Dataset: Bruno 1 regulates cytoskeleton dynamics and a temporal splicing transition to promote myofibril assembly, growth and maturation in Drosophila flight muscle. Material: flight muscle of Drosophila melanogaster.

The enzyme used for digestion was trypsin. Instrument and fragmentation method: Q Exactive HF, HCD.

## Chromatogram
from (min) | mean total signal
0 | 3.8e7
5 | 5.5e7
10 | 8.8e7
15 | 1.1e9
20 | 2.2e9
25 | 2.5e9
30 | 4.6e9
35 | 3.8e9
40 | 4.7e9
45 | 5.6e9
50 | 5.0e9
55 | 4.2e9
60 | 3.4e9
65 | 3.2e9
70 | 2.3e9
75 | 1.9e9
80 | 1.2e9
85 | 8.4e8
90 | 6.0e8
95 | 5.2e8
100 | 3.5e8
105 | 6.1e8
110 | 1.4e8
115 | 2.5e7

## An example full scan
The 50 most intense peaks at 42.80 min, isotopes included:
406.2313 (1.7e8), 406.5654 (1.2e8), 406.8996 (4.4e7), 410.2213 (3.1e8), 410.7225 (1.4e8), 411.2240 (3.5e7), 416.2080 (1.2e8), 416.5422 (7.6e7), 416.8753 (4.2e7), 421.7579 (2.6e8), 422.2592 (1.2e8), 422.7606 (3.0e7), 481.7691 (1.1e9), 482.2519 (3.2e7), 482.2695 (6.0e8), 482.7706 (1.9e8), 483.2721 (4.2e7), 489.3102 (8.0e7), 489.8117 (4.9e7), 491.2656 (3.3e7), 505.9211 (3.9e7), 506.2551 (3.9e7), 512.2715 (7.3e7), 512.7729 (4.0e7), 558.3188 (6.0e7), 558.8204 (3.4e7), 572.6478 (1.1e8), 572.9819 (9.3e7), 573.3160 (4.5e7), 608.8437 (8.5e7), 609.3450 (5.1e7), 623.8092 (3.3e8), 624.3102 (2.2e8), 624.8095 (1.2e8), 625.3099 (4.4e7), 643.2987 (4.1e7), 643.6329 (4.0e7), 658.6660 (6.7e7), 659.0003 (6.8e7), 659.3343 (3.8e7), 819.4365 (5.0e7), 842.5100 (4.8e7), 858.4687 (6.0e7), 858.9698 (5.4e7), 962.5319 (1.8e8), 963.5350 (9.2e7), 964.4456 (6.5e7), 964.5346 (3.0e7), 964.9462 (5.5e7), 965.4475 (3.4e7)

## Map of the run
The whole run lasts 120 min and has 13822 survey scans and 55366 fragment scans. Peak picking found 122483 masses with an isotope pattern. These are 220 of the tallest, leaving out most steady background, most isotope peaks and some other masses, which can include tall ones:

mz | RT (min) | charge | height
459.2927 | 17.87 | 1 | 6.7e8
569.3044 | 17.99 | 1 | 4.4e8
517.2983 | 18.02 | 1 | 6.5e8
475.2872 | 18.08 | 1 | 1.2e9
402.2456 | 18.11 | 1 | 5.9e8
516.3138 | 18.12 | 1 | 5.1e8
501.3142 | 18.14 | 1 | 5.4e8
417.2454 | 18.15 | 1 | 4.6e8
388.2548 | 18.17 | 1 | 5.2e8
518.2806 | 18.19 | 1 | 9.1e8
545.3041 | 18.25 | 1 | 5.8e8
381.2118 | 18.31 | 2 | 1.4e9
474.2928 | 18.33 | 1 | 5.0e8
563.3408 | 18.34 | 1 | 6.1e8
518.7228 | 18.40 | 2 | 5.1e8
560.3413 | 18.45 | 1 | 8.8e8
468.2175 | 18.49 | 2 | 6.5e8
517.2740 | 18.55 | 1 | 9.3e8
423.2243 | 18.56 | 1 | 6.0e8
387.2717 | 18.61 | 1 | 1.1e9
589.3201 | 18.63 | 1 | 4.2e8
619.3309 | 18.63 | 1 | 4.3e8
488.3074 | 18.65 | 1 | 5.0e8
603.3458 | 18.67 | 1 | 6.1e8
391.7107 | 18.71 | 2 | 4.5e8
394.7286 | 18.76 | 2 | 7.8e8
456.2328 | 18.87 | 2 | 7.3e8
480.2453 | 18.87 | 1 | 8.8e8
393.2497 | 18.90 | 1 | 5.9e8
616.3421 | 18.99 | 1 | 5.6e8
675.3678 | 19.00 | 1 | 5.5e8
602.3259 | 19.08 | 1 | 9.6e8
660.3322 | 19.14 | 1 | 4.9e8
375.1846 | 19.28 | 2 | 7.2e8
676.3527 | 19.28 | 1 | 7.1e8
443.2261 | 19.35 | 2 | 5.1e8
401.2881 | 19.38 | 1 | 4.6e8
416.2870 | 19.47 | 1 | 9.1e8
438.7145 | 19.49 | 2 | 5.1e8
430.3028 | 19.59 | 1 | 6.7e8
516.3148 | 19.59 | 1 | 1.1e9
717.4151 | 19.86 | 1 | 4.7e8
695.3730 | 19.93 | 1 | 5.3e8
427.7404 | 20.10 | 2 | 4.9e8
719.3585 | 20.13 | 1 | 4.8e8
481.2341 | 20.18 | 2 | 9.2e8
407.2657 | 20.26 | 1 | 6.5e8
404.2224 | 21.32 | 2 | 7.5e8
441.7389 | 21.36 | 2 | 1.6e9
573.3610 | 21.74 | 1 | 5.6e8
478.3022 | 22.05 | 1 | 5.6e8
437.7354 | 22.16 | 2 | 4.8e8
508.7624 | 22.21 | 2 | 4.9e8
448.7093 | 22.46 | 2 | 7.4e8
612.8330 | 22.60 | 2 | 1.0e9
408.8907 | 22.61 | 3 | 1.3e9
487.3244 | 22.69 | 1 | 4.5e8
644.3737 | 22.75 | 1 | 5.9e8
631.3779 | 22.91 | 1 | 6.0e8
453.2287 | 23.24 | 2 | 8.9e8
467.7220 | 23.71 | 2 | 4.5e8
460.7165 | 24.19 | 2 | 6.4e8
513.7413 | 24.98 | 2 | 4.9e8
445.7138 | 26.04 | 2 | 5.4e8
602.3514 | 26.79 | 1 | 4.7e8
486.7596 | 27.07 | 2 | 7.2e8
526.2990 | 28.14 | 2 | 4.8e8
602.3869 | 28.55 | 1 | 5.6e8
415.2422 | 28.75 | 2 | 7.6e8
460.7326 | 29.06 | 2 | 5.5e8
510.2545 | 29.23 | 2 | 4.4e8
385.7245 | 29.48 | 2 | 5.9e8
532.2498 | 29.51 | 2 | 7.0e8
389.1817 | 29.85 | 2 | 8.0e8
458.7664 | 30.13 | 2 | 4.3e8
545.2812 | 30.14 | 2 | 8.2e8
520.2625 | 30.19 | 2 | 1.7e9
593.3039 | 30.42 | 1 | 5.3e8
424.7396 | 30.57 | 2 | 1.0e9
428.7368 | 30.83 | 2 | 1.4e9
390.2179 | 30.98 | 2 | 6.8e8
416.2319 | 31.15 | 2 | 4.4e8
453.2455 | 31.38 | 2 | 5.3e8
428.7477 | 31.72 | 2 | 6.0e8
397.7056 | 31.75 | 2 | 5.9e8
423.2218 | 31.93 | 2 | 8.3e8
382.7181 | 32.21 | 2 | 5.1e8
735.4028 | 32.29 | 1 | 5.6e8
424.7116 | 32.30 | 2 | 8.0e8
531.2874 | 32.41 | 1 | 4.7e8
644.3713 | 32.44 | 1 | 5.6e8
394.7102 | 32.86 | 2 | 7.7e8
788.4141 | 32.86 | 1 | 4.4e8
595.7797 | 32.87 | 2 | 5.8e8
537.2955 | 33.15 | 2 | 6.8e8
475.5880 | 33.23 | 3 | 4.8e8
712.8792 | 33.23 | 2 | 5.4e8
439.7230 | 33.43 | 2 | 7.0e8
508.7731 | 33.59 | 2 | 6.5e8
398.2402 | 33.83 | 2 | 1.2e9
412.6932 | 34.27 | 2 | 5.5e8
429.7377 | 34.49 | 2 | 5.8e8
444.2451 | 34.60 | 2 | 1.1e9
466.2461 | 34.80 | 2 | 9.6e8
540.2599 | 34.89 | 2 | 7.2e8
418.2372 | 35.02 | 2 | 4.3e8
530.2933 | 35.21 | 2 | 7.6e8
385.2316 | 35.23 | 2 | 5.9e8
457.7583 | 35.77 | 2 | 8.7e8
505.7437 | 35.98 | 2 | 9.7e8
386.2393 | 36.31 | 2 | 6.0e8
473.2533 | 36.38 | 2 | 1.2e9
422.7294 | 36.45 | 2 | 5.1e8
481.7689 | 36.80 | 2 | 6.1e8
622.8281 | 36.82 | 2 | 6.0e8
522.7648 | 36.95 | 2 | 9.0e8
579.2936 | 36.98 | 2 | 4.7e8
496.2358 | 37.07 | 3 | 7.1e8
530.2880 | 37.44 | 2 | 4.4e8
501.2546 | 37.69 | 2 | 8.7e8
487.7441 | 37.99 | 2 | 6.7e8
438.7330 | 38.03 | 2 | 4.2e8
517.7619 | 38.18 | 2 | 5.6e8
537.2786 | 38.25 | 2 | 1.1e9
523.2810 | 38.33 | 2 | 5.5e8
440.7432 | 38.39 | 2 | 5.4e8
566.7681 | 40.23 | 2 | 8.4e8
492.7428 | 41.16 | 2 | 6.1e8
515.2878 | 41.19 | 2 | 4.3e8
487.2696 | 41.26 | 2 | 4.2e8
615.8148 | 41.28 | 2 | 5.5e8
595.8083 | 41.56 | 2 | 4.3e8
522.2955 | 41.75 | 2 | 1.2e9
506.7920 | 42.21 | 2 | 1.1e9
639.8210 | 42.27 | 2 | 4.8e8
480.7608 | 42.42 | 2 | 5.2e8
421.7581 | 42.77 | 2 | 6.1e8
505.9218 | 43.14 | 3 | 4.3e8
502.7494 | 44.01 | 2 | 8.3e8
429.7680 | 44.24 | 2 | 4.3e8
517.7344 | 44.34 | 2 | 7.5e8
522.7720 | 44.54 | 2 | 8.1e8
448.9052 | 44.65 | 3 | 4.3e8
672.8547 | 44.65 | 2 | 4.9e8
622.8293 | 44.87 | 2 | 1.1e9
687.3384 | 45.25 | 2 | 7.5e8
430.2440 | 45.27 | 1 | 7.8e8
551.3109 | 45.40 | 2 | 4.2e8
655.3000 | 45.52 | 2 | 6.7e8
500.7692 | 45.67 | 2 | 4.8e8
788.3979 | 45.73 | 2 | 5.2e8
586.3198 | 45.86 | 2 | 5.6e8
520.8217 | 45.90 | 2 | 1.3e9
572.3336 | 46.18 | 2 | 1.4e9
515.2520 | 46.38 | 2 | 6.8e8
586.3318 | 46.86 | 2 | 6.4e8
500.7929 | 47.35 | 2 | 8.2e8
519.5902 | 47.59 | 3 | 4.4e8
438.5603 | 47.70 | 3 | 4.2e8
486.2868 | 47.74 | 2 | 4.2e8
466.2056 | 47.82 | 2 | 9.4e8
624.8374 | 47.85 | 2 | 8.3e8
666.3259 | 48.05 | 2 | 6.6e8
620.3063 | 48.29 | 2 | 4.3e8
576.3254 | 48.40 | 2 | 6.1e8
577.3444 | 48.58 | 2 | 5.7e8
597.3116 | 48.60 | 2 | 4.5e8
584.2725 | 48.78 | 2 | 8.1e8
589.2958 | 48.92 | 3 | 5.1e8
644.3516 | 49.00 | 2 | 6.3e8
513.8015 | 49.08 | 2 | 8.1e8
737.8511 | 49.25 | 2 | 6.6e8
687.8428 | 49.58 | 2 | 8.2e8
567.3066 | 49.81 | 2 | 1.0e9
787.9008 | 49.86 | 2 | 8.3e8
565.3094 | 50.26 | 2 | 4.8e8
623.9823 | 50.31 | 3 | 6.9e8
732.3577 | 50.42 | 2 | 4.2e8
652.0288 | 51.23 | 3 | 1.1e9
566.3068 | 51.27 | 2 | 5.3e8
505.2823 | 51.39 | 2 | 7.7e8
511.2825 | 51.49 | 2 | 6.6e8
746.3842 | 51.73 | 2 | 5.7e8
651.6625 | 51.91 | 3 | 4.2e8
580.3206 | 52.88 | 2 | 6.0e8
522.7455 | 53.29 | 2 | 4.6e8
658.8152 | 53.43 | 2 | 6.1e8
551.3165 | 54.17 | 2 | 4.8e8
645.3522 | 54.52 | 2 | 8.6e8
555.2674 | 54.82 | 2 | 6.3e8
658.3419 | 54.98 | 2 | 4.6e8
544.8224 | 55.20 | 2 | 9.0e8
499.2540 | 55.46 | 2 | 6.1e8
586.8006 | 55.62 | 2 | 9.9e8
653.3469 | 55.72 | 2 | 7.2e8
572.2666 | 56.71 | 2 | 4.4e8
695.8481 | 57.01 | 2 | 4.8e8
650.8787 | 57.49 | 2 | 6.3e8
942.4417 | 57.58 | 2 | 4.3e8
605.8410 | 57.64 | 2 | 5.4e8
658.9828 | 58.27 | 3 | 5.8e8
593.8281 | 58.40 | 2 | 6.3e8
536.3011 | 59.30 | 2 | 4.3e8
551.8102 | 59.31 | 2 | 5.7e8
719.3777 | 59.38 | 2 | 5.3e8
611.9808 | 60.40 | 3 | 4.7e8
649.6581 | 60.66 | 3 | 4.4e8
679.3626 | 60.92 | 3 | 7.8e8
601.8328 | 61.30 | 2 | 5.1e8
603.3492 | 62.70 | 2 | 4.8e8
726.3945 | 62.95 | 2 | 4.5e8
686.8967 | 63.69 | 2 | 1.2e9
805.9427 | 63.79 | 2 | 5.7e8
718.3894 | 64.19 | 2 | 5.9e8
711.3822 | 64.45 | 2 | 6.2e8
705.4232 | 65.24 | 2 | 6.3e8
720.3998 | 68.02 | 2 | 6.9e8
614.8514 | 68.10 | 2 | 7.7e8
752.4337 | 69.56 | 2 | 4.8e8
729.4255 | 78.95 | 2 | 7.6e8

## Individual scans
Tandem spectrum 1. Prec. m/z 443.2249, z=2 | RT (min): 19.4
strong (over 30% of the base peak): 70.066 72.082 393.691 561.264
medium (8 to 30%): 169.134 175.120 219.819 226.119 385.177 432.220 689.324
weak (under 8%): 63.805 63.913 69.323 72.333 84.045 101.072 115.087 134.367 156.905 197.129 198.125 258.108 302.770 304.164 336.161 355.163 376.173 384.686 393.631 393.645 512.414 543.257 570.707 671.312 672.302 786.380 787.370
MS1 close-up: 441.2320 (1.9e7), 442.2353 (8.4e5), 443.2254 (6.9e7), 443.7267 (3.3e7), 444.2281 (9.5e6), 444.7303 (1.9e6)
Call: VPQEQER - firm
Peaks accounted for: imm P 70.07, imm V 72.08, imm E-H2O 84.05, imm Q 101.07, a2 169.13, y1 175.12, b2 197.13, int PQ-CO 198.13, int PQ 226.12, int QE 258.11, y2 304.16, y5-H2O(2+) 336.16, int PQE 355.16, y6-H2O(2+) 384.69, y6-NH3(2+) 385.18, y6(2+) 393.69, y3 432.22, y4-H2O 543.26, y4 561.26, y5-H2O 671.31, y5-NH3 672.30, y5 689.32, y6 786.38

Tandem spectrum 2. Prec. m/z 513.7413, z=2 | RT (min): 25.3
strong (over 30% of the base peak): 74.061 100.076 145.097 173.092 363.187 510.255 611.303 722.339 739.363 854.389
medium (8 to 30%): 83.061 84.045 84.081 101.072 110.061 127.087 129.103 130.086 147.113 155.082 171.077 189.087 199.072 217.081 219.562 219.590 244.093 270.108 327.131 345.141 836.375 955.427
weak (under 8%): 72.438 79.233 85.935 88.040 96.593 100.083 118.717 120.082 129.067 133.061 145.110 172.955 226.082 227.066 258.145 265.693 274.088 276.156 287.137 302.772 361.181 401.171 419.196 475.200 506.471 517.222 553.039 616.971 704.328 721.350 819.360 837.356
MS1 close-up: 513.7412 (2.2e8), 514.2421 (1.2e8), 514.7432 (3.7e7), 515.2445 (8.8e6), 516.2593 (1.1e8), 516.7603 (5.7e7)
Call: ATDQTFSEK - firm
Peaks accounted for: imm T 74.06, imm E-H2O 84.05, imm K-NH3 84.08, imm D 88.04, imm Q 101.07, imm F 120.08, y1-H2O 129.10, y1-NH3 130.09, a2 145.10, y1 147.11, b2-H2O 155.08, b2 173.09, int TD-CO 189.09, int TD-H2O 199.07, int TD 217.08, int DQ 244.09, y2-H2O 258.15, b3-H2O 270.11, y2 276.16, int TDQ-H2O 327.13, int TDQ 345.14, y6-H2O(2+) 361.18, y3 363.19, y4 510.26, b5 517.22, y5 611.30, y6-H2O 721.35, y6-NH3 722.34, y6 739.36, y7-H2O 836.38, y7-NH3 837.36, y7 854.39

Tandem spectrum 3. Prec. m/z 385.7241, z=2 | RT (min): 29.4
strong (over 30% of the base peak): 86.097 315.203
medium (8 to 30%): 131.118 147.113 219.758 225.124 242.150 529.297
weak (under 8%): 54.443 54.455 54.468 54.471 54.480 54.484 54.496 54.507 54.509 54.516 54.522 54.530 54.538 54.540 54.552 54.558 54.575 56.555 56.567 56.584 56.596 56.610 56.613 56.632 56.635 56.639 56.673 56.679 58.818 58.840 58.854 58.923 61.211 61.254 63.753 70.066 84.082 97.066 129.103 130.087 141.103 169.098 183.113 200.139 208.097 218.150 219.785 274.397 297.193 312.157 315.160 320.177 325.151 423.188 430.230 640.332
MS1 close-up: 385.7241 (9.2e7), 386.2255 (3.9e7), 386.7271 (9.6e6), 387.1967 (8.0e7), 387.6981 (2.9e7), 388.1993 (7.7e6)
Call: LQVDPAK - firm
Peaks accounted for: imm P 70.07, imm K-NH3 84.08, imm L/I 86.10, y1-H2O 129.10, y1-NH3 130.09, int PA-CO 141.10, y1 147.11, int PA 169.10, y2-H2O 200.14, y2 218.15, b2-NH3 225.12, b2 242.15, y3-H2O 297.19, int VDP 312.16, y3 315.20, y6-H2O(2+) 320.18, y4 430.23, y5 529.30, y6-NH3 640.33

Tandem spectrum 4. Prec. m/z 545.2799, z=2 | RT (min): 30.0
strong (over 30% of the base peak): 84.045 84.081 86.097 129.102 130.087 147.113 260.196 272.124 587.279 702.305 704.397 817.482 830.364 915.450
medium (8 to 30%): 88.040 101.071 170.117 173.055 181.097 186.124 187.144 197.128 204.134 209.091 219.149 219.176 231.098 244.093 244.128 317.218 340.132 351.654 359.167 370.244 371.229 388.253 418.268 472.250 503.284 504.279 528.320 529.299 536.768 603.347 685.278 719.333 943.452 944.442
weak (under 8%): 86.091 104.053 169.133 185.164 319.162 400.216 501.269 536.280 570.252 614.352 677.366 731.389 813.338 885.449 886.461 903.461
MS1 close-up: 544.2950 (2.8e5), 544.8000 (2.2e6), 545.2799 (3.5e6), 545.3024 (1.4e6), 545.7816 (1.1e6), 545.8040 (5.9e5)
Call: RSDLDDQLK - firm
Peaks accounted for: imm Q-NH3 84.05, imm K-NH3 84.08, imm L/I 86.10, imm D 88.04, imm Q 101.07, y1-H2O 129.10, y1-NH3 130.09, y1 147.11, int DQ 244.09, y2 260.20, b6(2+) 351.65, b3 359.17, y3-H2O 370.24, y3-NH3 371.23, y3 388.25, b4 472.25, y4 503.28, parent-H2O(2+) 536.28, parent-NH3(2+) 536.77, b5-NH3 570.25, b5 587.28, b6-NH3 685.28, b6 702.31, y6 731.39, b7-NH3 813.34, b7 830.36, y8-H2O 915.45, b8 943.45

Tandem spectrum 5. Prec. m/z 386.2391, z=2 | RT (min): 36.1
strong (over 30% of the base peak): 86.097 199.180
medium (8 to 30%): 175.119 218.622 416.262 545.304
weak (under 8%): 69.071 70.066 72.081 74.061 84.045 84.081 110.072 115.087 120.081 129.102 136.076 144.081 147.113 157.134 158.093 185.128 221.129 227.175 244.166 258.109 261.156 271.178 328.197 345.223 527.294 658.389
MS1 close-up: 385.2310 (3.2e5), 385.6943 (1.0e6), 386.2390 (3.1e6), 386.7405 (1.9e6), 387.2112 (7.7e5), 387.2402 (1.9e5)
Call: IIEAGLR - firm
Peaks accounted for: imm E-H2O 84.05, imm L/I 86.10, y1-NH3 158.09, y1 175.12, a2 199.18, b2 227.18, int EAG 258.11, y2-NH3 271.18, y3-NH3 328.20, y3 345.22, y4 416.26, y5-H2O 527.29, y5 545.30, y6 658.39

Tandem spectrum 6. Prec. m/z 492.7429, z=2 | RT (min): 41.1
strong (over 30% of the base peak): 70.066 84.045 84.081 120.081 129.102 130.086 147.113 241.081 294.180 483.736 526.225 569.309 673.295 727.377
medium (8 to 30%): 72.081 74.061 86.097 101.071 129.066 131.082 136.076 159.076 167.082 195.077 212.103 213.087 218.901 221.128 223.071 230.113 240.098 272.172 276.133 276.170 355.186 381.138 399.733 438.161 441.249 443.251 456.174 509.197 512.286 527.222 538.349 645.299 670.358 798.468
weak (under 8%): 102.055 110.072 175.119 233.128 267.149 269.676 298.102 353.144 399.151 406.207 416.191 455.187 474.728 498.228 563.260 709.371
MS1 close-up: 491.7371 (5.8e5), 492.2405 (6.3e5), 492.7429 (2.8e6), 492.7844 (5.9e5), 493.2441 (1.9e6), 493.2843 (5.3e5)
Call: QEGTGAFFK - firm
Peaks accounted for: imm T 74.06, imm E-H2O 84.05, imm K-NH3 84.08, a1 101.07, imm E 102.06, imm F 120.08, int GA 129.07, y1-H2O 129.10, y1-NH3 130.09, int GT-CO 131.08, y1 147.11, int GT 159.08, a2 230.11, b2-H2O 240.10, b2-NH3 241.08, int GAF 276.13, y2-H2O 276.17, y2 294.18, b3-NH3 298.10, y7-H2O(2+) 355.19, b4-NH3 399.15, y3 441.25, b5-H2O 455.19, b5-NH3 456.17, parent-H2O(2+) 483.74, y4 512.29, b6-H2O 526.23, y5 569.31, y6 670.36, b7-H2O 673.30, y7-H2O 709.37, y7 727.38

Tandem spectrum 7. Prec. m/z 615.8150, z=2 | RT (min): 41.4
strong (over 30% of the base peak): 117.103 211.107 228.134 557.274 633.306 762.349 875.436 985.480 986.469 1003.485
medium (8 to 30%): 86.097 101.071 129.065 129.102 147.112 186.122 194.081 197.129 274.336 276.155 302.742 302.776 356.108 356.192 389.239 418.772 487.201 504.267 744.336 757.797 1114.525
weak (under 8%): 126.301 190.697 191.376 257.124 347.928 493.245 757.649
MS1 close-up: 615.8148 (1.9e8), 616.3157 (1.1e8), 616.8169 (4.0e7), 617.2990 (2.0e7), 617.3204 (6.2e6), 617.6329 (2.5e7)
Call: VQQIEEDLEK - firm
Peaks accounted for: imm L/I 86.10, imm Q 101.07, y1-H2O 129.10, y1 147.11, b2-NH3 211.11, b2 228.13, int QQ 257.12, y2 276.16, b3 356.19, y3 389.24, int IEED 487.20, y8-H2O(2+) 493.25, y4 504.27, y9-H2O(2+) 557.27, y5 633.31, y6-H2O 744.34, y6 762.35, y7 875.44, y8-H2O 985.48, y8-NH3 986.47, y8 1003.49, y9-NH3 1114.53

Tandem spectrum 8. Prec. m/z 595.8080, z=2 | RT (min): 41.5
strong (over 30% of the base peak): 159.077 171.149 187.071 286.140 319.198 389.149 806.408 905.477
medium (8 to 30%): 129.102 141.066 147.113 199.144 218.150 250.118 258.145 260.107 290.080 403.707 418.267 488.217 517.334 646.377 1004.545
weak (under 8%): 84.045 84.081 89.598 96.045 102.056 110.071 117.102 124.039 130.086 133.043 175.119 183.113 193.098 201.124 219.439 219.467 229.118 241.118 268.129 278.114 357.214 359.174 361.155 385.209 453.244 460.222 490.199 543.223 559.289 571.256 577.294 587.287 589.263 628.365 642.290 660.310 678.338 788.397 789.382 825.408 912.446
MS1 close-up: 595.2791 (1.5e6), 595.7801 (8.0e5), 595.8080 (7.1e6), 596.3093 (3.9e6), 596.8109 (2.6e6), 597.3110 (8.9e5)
Call: GEVVC(+57.02)EVVTAK - firm
Peaks accounted for: imm E-H2O 84.05, imm K-NH3 84.08, imm E 102.06, y1-H2O 129.10, y1-NH3 130.09, imm C(cam) 133.04, y1 147.11, a2 159.08, int VV-CO 171.15, b2 187.07, int VV 199.14, y2-NH3 201.12, y2 218.15, int EV 229.12, a3 258.15, int VC(+57.02) 260.11, b3-H2O 268.13, b3 286.14, int C(+57.02)E 290.08, y3 319.20, a4 357.21, int VVC(+57.02) 359.17, b4 385.21, int VC(+57.02)E 389.15, y7(2+) 403.71, y4 418.27, y8(2+) 453.24, int EVVC(+57.02) 488.22, y5 517.33, y6-H2O 628.37, y6 646.38, y7-H2O 788.40, y7-NH3 789.38, y7 806.41, y8 905.48, y9 1004.55

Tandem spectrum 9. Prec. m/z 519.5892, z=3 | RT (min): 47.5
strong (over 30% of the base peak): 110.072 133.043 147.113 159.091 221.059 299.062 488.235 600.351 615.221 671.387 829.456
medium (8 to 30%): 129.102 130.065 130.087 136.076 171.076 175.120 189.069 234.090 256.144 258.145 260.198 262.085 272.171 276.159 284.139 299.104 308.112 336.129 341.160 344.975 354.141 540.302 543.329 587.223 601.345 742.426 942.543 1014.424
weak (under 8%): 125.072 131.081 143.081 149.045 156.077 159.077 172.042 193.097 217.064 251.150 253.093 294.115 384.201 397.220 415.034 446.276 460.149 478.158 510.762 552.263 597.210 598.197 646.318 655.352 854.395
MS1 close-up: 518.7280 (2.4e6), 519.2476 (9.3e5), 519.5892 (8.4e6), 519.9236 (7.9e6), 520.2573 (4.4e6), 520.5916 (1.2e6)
Call: C(+57.02)TTDHISAAGPWLK - firm
Peaks accounted for: imm H 110.07, y1-H2O 129.10, y1-NH3 130.09, int SA-CO 131.08, a1 133.04, int AA 143.08, y1 147.11, int SA 159.08, imm W 159.09, a2 234.09, int HI 251.15, int DH 253.09, int PW-CO 256.14, y2 260.20, b2 262.09, y4(2+) 272.17, int PW 284.14, b5-H2O(2+) 299.10, b5(2+) 308.11, int TDH-H2O 336.13, int GPW 341.16, int TDH 354.14, int PWL 397.22, y3 446.28, b4-H2O 460.15, b4 478.16, y10(2+) 540.30, y4 543.33, a5 587.22, b5-H2O 597.21, y5 600.35, b5 615.22, y6 671.39, y7 742.43, y8 829.46, y9 942.54, b10 1014.42

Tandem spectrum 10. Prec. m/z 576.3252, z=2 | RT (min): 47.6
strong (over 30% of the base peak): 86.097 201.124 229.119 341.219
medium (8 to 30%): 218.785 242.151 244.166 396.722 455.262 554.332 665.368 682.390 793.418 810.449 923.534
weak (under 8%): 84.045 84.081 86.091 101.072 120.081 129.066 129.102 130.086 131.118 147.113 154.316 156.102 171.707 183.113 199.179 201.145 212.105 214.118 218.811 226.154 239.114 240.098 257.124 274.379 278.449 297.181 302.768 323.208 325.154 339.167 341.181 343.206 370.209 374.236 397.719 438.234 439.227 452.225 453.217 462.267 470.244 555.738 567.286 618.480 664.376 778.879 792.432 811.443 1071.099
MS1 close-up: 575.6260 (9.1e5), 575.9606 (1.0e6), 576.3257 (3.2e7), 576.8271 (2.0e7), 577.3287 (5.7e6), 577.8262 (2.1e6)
Call: DLLQQVNPPK - firm
Peaks accounted for: imm Q-NH3 84.05, imm K-NH3 84.08, imm L/I 86.10, imm Q 101.07, y1-H2O 129.10, y1-NH3 130.09, y1 147.11, a2 201.12, int NP 212.11, int VN 214.12, y2-H2O 226.15, b2 229.12, int LQ 242.15, y2 244.17, int QQ 257.12, y3-H2O 323.21, y3 341.22, int LQQ 370.21, y4-NH3 438.23, int QVNP 439.23, y4 455.26, y8(2+) 462.27, y5 554.33, y6-NH3 665.37, y6 682.39, b7-H2O 793.42, y7 810.45, y8 923.53

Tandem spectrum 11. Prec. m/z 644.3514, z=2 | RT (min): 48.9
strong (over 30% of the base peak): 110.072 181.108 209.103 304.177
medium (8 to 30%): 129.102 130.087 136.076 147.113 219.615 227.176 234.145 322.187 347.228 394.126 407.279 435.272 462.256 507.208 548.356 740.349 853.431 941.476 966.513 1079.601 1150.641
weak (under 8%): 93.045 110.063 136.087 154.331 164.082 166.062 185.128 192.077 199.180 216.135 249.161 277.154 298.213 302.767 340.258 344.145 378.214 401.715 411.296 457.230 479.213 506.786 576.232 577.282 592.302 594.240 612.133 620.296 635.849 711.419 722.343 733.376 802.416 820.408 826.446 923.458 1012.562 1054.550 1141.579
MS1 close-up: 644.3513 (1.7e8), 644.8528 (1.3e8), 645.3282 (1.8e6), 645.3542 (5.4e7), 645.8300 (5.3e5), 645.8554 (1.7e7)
Call: HALIIYDDLSK - firm
Peaks accounted for: imm H 110.07, y1-H2O 129.10, y1-NH3 130.09, imm Y 136.08, y1 147.11, a2 181.11, int AL 185.13, int LI-CO 199.18, b2 209.10, y2-H2O 216.14, int LI 227.18, y2 234.15, int IY-CO 249.16, int IY 277.15, int ALI 298.21, b3-H2O 304.18, b3 322.19, int LII 340.26, int DDL 344.15, y3 347.23, int YDD 394.13, a4 407.28, int ALII 411.30, b4 435.27, y4 462.26, int IYDD 507.21, b5 548.36, y5 577.28, b6 711.42, y6 740.35, b7 826.45, y7 853.43, b8-H2O 923.46, b8 941.48, y8 966.51, b9 1054.55, y9 1079.60, b10 1141.58, y10 1150.64

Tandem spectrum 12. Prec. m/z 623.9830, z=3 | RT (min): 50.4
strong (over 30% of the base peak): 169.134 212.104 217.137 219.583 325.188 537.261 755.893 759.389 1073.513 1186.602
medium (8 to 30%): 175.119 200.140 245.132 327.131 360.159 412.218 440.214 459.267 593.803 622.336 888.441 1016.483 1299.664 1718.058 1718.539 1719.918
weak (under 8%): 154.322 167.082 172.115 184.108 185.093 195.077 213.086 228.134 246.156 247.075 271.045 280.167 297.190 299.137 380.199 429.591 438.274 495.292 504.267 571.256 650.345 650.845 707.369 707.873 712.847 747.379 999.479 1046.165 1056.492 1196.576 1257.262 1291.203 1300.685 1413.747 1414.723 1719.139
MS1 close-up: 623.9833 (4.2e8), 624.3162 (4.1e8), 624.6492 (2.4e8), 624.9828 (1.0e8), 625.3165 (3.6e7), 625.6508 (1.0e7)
Call: IMDPNIIGQEHYNVAR - firm
Peaks accounted for: y1 175.12, int PN-CO 184.11, int DP-CO 185.09, int NI-CO 200.14, int PN 212.10, int DP 213.09, a2 217.14, int NI 228.13, b2 245.13, y2 246.16, int MD 247.08, int PNI 325.19, int DPN 327.13, b3 360.16, y6(2+) 380.20, int PNII 438.27, int DPNI 440.21, y4 459.27, int PNIIG 495.29, y13(3+) 504.27, y9(2+) 537.26, b5 571.26, y10(2+) 593.80, y5 622.34, y11(2+) 650.35, y11(2+) iso1 650.85, y12(2+) 707.37, y12(2+) iso1 707.87, y13-NH3(2+) 747.38, y13(2+) 755.89, y6 759.39, y7 888.44, y8 1016.48, y9-NH3 1056.49, y9 1073.51, y10 1186.60

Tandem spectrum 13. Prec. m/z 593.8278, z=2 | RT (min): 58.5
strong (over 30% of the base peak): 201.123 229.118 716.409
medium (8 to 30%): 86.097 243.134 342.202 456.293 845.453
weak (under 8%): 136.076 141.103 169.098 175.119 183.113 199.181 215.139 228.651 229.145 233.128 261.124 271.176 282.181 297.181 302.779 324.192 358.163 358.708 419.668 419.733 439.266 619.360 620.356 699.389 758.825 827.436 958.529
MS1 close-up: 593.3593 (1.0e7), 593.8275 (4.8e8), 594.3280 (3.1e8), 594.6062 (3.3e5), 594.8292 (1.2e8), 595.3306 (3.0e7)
Call: DLLEPYPALR - firm
Peaks accounted for: imm L/I 86.10, imm Y 136.08, int PA-CO 141.10, int PA 169.10, y1 175.12, a2 201.12, int LE-CO 215.14, b2 229.12, int PY-CO 233.13, int LE 243.13, int PY 261.12, y2-NH3 271.18, int PAL 282.18, b3-H2O 324.19, b3 342.20, y6(2+) 358.71, y4-NH3 439.27, y4 456.29, y5 619.36, y6-NH3 699.39, y6 716.41, y7-H2O 827.44, y7 845.45, y8 958.53

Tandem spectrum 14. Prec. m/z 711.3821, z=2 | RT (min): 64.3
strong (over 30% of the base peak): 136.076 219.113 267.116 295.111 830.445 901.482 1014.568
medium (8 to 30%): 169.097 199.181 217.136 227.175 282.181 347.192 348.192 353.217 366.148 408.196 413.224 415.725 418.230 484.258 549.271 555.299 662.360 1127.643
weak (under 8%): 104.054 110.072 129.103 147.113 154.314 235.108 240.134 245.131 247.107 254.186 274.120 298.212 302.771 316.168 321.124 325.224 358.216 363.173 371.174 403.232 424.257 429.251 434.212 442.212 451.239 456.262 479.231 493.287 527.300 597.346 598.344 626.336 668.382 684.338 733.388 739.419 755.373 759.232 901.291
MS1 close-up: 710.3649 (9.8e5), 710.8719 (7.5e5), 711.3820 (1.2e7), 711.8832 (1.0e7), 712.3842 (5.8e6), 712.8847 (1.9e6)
Call: YMILAPAIMAAEK - firm
Peaks accounted for: imm M 104.05, y1-H2O 129.10, imm Y 136.08, y1 147.11, int AP 169.10, int IL-CO 199.18, int MI-CO 217.14, int IL 227.18, int APA 240.13, int MI 245.13, a2 267.12, int MAA 274.12, int LAP 282.18, b2 295.11, int ILA 298.21, int AIM 316.17, y3 347.19, int LAPA 353.22, int MIL 358.22, b3 408.20, int PAIM 413.22, y8(2+) 415.73, y4 418.23, int MILA 429.25, y9(2+) 451.24, int PAIMA 484.26, y5 549.27, int PAIMAA 555.30, y6 662.36, y7 733.39, y8 830.45, y9 901.48, y10 1014.57, y11 1127.64

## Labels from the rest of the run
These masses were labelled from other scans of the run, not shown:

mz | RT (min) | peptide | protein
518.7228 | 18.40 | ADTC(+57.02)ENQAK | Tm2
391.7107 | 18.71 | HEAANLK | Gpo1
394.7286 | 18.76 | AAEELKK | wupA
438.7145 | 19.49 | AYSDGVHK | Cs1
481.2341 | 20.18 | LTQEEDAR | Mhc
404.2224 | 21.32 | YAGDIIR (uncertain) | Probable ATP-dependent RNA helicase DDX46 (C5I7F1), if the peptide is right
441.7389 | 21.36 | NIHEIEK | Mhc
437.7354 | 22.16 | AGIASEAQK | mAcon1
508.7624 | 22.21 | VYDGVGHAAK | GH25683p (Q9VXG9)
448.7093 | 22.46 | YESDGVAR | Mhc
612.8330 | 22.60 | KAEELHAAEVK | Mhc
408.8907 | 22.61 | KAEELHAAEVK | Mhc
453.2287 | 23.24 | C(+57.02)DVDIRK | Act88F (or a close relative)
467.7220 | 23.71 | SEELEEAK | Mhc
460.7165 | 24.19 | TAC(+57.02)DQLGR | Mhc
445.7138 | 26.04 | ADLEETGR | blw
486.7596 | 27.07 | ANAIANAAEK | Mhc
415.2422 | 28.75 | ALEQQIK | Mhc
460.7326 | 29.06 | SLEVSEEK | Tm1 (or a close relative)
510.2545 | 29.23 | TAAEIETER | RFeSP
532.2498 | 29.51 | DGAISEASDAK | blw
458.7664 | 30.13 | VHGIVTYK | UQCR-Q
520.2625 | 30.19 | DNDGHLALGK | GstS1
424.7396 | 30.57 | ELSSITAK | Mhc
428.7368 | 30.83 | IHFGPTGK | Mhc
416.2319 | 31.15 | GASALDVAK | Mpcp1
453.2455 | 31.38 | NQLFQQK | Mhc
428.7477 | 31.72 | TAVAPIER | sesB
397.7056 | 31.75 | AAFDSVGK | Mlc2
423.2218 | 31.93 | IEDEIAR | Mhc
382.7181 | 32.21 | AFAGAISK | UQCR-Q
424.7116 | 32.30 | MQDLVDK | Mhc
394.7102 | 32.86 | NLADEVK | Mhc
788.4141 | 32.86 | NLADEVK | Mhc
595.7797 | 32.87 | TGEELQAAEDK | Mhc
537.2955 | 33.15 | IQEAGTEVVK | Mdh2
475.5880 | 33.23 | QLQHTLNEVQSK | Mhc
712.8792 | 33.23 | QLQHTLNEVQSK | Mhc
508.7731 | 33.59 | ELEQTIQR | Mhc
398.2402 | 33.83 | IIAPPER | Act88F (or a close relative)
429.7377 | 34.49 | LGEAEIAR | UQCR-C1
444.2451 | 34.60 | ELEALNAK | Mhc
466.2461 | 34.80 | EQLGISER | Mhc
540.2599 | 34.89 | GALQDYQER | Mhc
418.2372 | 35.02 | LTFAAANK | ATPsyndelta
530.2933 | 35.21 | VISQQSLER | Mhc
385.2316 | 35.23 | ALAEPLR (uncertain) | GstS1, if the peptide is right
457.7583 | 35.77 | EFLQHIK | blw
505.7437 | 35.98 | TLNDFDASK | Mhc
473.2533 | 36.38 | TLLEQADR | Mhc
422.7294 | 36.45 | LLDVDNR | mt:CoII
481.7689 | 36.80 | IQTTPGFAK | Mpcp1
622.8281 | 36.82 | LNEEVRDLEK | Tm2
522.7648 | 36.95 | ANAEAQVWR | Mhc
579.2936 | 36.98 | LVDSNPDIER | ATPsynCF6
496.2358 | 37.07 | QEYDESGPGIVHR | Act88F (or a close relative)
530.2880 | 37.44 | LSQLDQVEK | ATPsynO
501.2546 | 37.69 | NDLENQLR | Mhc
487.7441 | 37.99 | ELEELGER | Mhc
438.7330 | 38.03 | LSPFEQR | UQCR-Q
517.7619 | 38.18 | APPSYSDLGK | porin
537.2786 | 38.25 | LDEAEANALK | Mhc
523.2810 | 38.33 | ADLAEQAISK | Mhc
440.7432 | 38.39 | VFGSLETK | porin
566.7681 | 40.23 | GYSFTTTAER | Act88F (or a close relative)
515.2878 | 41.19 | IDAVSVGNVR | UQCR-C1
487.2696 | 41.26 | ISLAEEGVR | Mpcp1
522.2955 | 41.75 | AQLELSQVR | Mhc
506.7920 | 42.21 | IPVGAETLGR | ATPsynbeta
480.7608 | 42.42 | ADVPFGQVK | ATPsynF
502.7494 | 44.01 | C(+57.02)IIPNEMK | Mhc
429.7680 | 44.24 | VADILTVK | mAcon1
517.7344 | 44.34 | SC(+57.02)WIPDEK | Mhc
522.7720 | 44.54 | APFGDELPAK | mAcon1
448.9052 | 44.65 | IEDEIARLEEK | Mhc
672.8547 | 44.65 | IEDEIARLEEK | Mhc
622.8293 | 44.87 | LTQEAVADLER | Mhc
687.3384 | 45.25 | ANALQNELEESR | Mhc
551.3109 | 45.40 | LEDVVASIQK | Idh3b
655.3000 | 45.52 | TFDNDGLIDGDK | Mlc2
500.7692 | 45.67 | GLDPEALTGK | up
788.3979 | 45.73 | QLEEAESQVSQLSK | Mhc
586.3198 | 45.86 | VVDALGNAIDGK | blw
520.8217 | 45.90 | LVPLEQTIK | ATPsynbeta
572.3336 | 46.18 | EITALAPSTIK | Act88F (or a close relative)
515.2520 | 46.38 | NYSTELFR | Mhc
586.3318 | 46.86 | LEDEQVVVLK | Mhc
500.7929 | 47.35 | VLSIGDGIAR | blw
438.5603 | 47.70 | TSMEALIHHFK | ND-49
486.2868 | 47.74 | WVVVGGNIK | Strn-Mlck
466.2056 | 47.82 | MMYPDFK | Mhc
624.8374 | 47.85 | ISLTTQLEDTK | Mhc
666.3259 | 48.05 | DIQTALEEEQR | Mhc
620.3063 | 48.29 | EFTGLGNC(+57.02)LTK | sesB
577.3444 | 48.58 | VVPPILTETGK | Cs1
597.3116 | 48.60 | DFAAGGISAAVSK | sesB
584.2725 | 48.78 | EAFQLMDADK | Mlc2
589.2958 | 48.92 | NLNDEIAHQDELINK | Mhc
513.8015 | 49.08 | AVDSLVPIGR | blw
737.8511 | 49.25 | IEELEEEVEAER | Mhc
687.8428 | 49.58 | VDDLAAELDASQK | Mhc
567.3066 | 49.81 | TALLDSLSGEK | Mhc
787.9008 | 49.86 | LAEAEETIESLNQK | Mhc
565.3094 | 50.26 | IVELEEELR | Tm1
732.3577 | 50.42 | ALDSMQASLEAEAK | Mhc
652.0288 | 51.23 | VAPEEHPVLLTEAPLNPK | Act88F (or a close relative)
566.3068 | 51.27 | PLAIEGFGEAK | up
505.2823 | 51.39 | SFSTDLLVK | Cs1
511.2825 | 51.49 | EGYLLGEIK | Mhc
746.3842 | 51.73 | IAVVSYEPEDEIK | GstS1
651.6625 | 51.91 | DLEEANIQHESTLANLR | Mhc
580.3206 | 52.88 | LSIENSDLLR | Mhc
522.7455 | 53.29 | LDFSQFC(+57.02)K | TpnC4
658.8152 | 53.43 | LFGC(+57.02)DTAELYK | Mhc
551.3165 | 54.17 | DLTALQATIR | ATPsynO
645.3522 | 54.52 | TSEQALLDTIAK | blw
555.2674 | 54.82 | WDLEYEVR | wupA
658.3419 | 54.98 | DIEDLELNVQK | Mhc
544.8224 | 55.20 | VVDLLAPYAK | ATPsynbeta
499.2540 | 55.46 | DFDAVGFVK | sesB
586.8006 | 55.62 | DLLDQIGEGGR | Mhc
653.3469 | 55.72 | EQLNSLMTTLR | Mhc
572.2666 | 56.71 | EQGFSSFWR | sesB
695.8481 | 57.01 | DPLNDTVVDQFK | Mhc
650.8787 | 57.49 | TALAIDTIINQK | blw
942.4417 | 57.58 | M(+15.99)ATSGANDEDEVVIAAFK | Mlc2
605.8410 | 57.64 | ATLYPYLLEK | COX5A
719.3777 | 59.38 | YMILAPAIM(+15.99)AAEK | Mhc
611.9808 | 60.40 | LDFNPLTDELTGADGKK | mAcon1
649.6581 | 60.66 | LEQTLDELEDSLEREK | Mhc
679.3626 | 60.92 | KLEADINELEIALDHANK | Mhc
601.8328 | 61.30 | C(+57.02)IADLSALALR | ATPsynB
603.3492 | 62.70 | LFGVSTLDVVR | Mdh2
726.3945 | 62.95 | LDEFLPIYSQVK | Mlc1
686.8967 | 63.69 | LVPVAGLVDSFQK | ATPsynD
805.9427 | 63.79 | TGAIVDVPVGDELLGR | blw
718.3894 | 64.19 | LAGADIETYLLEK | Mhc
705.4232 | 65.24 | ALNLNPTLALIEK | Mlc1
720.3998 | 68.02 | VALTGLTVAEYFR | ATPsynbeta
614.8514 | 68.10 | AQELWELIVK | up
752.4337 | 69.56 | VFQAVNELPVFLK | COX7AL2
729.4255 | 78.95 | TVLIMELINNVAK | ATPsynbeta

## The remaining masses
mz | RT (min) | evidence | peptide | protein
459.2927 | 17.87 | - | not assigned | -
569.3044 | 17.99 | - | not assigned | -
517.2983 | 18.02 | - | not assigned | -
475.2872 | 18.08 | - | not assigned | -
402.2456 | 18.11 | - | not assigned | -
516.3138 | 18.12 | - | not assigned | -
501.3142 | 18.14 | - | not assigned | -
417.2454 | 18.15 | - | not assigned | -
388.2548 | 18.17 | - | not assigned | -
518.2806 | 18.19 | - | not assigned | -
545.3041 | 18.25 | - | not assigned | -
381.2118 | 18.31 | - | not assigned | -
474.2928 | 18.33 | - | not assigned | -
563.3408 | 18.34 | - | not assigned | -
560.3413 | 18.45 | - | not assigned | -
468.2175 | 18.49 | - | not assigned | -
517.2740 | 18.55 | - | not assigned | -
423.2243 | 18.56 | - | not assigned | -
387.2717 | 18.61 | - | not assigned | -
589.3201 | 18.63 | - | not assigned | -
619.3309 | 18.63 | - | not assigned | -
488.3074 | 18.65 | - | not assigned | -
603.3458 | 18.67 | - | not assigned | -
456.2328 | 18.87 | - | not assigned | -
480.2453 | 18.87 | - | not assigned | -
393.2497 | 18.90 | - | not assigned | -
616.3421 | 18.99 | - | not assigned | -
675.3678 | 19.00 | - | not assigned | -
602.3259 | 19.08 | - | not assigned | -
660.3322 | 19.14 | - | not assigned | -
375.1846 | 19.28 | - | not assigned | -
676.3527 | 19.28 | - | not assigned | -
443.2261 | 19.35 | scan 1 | VPQEQER | Cs1
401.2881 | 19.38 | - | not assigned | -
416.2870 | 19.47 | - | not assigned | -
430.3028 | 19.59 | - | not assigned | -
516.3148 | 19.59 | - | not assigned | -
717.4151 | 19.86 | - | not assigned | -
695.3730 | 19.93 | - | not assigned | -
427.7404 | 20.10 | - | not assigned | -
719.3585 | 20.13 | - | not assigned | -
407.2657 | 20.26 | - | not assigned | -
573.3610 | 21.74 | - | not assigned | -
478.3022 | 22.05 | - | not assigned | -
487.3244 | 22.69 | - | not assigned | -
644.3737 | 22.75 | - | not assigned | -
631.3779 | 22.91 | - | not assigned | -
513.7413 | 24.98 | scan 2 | ATDQTFSEK | Mhc
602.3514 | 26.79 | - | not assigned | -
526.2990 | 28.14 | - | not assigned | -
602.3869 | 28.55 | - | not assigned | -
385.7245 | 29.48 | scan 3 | LQVDPAK | Mpcp1
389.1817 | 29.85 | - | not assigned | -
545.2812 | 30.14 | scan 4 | RSDLDDQLK | up
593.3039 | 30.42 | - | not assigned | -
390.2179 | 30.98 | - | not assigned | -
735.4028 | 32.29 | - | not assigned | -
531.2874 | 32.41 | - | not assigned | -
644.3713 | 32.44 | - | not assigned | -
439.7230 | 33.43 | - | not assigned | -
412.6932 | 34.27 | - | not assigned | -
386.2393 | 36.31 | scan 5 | IIEAGLR | COX5A
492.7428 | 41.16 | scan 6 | QEGTGAFFK | sesB
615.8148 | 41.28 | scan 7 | VQQIEEDLEK | Tm2
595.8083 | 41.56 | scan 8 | GEVVC(+57.02)EVVTAK | ATPsynO
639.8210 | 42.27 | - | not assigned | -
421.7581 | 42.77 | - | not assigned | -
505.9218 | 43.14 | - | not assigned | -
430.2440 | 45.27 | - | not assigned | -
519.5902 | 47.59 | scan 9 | C(+57.02)TTDHISAAGPWLK | mAcon1
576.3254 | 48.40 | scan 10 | DLLQQVNPPK | Mhc (or a close relative)
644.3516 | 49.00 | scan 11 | HALIIYDDLSK | blw
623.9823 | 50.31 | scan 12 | IMDPNIIGQEHYNVAR | ATPsynbeta
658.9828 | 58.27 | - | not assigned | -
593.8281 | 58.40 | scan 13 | DLLEPYPALR | GstS1
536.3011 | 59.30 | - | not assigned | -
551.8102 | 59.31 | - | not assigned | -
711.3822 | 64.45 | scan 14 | YMILAPAIMAAEK | Mhc

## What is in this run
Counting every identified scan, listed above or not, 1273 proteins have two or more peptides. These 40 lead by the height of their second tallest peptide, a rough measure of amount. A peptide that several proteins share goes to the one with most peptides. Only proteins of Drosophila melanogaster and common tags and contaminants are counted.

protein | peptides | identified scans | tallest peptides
Myosin heavy chain, muscle (Mhc, P05661) | 380 | 1751 | 1.6e9 1.4e9 1.3e9
Actin, indirect flight muscle (Act88F, P83967) | 77 | 684 | 1.4e9 1.4e9 1.2e9
ATP synthase subunit beta, mitochondrial (ATPsynbeta, Q05825) | 56 | 589 | 1.3e9 1.1e9 9.0e8
ATP synthase subunit alpha, mitochondrial (blw, P35381) | 64 | 352 | 8.7e8 8.6e8 8.2e8
Troponin T, skeletal muscle (up, P19351) | 28 | 69 | 8.2e8 7.7e8 5.3e8
Myosin regulatory light chain 2 (Mlc2, P18432) | 25 | 164 | 8.1e8 6.7e8 5.9e8
Glutathione S-transferase S1 (GstS1, P41043) | 26 | 223 | 1.7e9 6.3e8 5.9e8
Troponin I (wupA, P36188) | 26 | 54 | 7.8e8 6.3e8 3.9e8
ADP,ATP carrier protein (sesB, Q26365) | 40 | 207 | 1.1e9 6.1e8 6.1e8
Phosphate carrier protein, mitochondrial (Mpcp1, Q7JUS9) | 22 | 69 | 6.1e8 5.9e8 4.4e8
Probable citrate synthase, mitochondrial (Cs1, Q9W401) | 33 | 218 | 7.7e8 5.7e8 5.1e8
Tropomyosin-2 (Tm2, P09491) | 41 | 173 | 6.0e8 5.5e8 5.1e8
Voltage-dependent anion-selective channel (porin, Q94920) | 28 | 214 | 5.6e8 5.4e8 3.7e8
Cytochrome c oxidase subunit 5A, mitochondrial (COX5A, Q94514) | 13 | 68 | 6.0e8 5.4e8 2.8e8
Aconitate hydratase, mitochondrial (mAcon1, Q9VIE8) | 73 | 198 | 8.1e8 4.8e8 4.7e8
Tropomyosin-1, isoforms 33/34 (Tm1, P49455) | 60 | 184 | 5.5e8 4.8e8 4.1e8
ATP synthase subunit O, mitochondrial (ATPsynO, Q24439) | 23 | 125 | 5.7e8 4.8e8 4.4e8
Malate dehydrogenase, mitochondrial (Mdh2, Q9VEB1) | 28 | 87 | 6.8e8 4.8e8 3.8e8
Myosin light chain alkali (Mlc1, P06742) | 14 | 64 | 6.3e8 4.5e8 2.2e8
Mitochondrial-processing peptidase subunit beta (UQCR-C1, Q9VFF0) | 35 | 147 | 5.8e8 4.3e8 3.7e8
Cytochrome b-c1 complex subunit 8 (UQCR-Q, Q9VVH5) | 6 | 11 | 5.1e8 4.3e8 4.2e8
Stretchin-Mlck, isoform R (Strn-Mlck, A1ZA73) | 127 | 343 | 4.2e8 4.1e8 3.1e8
Isocitric dehydrogenase subunit beta (Idh3b, Q9VD58) | 19 | 43 | 4.2e8 4.1e8 2.7e8
RH03361p (TpnC4, Q8SZM6) | 18 | 69 | 4.6e8 4.0e8 3.6e8
Cytochrome c oxidase subunit 7A-like 2, isoform A (COX7AL2, Q6IHY5) | 4 | 15 | 4.8e8 3.8e8 6.8e6
ATP synthase subunit d, mitochondrial (ATPsynD, Q24251) | 22 | 71 | 1.2e9 3.5e8 2.9e8
AT02348p (UQCR-C2, Q9VV75) | 36 | 169 | 3.4e8 3.4e8 2.5e8
Isoform 11e of Myosin heavy chain, muscle (Mhc, P05661-13) | 7 | 42 | 6.2e8 3.4e8 2.5e7
ATP synthase F(1) complex subunit delta, mitochondrial (ATPsyndelta, Q9W2X6) | 12 | 131 | 4.3e8 3.2e8 3.0e8
Pyruvate dehydrogenase E1 component subunit beta, mitochondrial (Pdhb, Q7K5K3) | 23 | 54 | 3.3e8 3.2e8 2.2e8
Flightin (fln, P35554) | 16 | 46 | 3.1e8 3.0e8 2.9e8
2-oxoglutarate dehydrogenase, mitochondrial (Ogdh1, A8JNU6) | 59 | 201 | 3.0e8 2.9e8 2.0e8
Probable isocitrate dehydrogenase [NAD] subunit alpha, mitochondrial (Idh3a, Q9VWH4) | 28 | 94 | 3.8e8 2.9e8 2.8e8
ATP synthase subunit b, mitochondrial (ATPsynB, Q94516) | 22 | 99 | 5.1e8 2.8e8 2.7e8
Isocitrate dehydrogenase (NAD(+)) 3 non-catalytic subunit gamma, isoform A (Idh3g, Q8MT18) | 23 | 80 | 3.7e8 2.8e8 2.5e8
RH49324p (COX5B, Q86NN8) | 10 | 27 | 2.9e8 2.8e8 1.1e8
Cyclope, isoform A (cype, Q9VMS1) | 9 | 26 | 2.7e8 2.6e8 1.0e8
ATP synthase-coupling factor 6, mitochondrial (ATPsynCF6, Q24407) | 10 | 23 | 4.7e8 2.6e8 2.4e8
GEO09626p1 (ND-MLRQ, Q8SYJ2) | 5 | 12 | 2.6e8 2.6e8 1.7e8
GM14349p (anon-WO0153538.36, Q9VAC1) | 25 | 150 | 2.8e8 2.5e8 2.2e8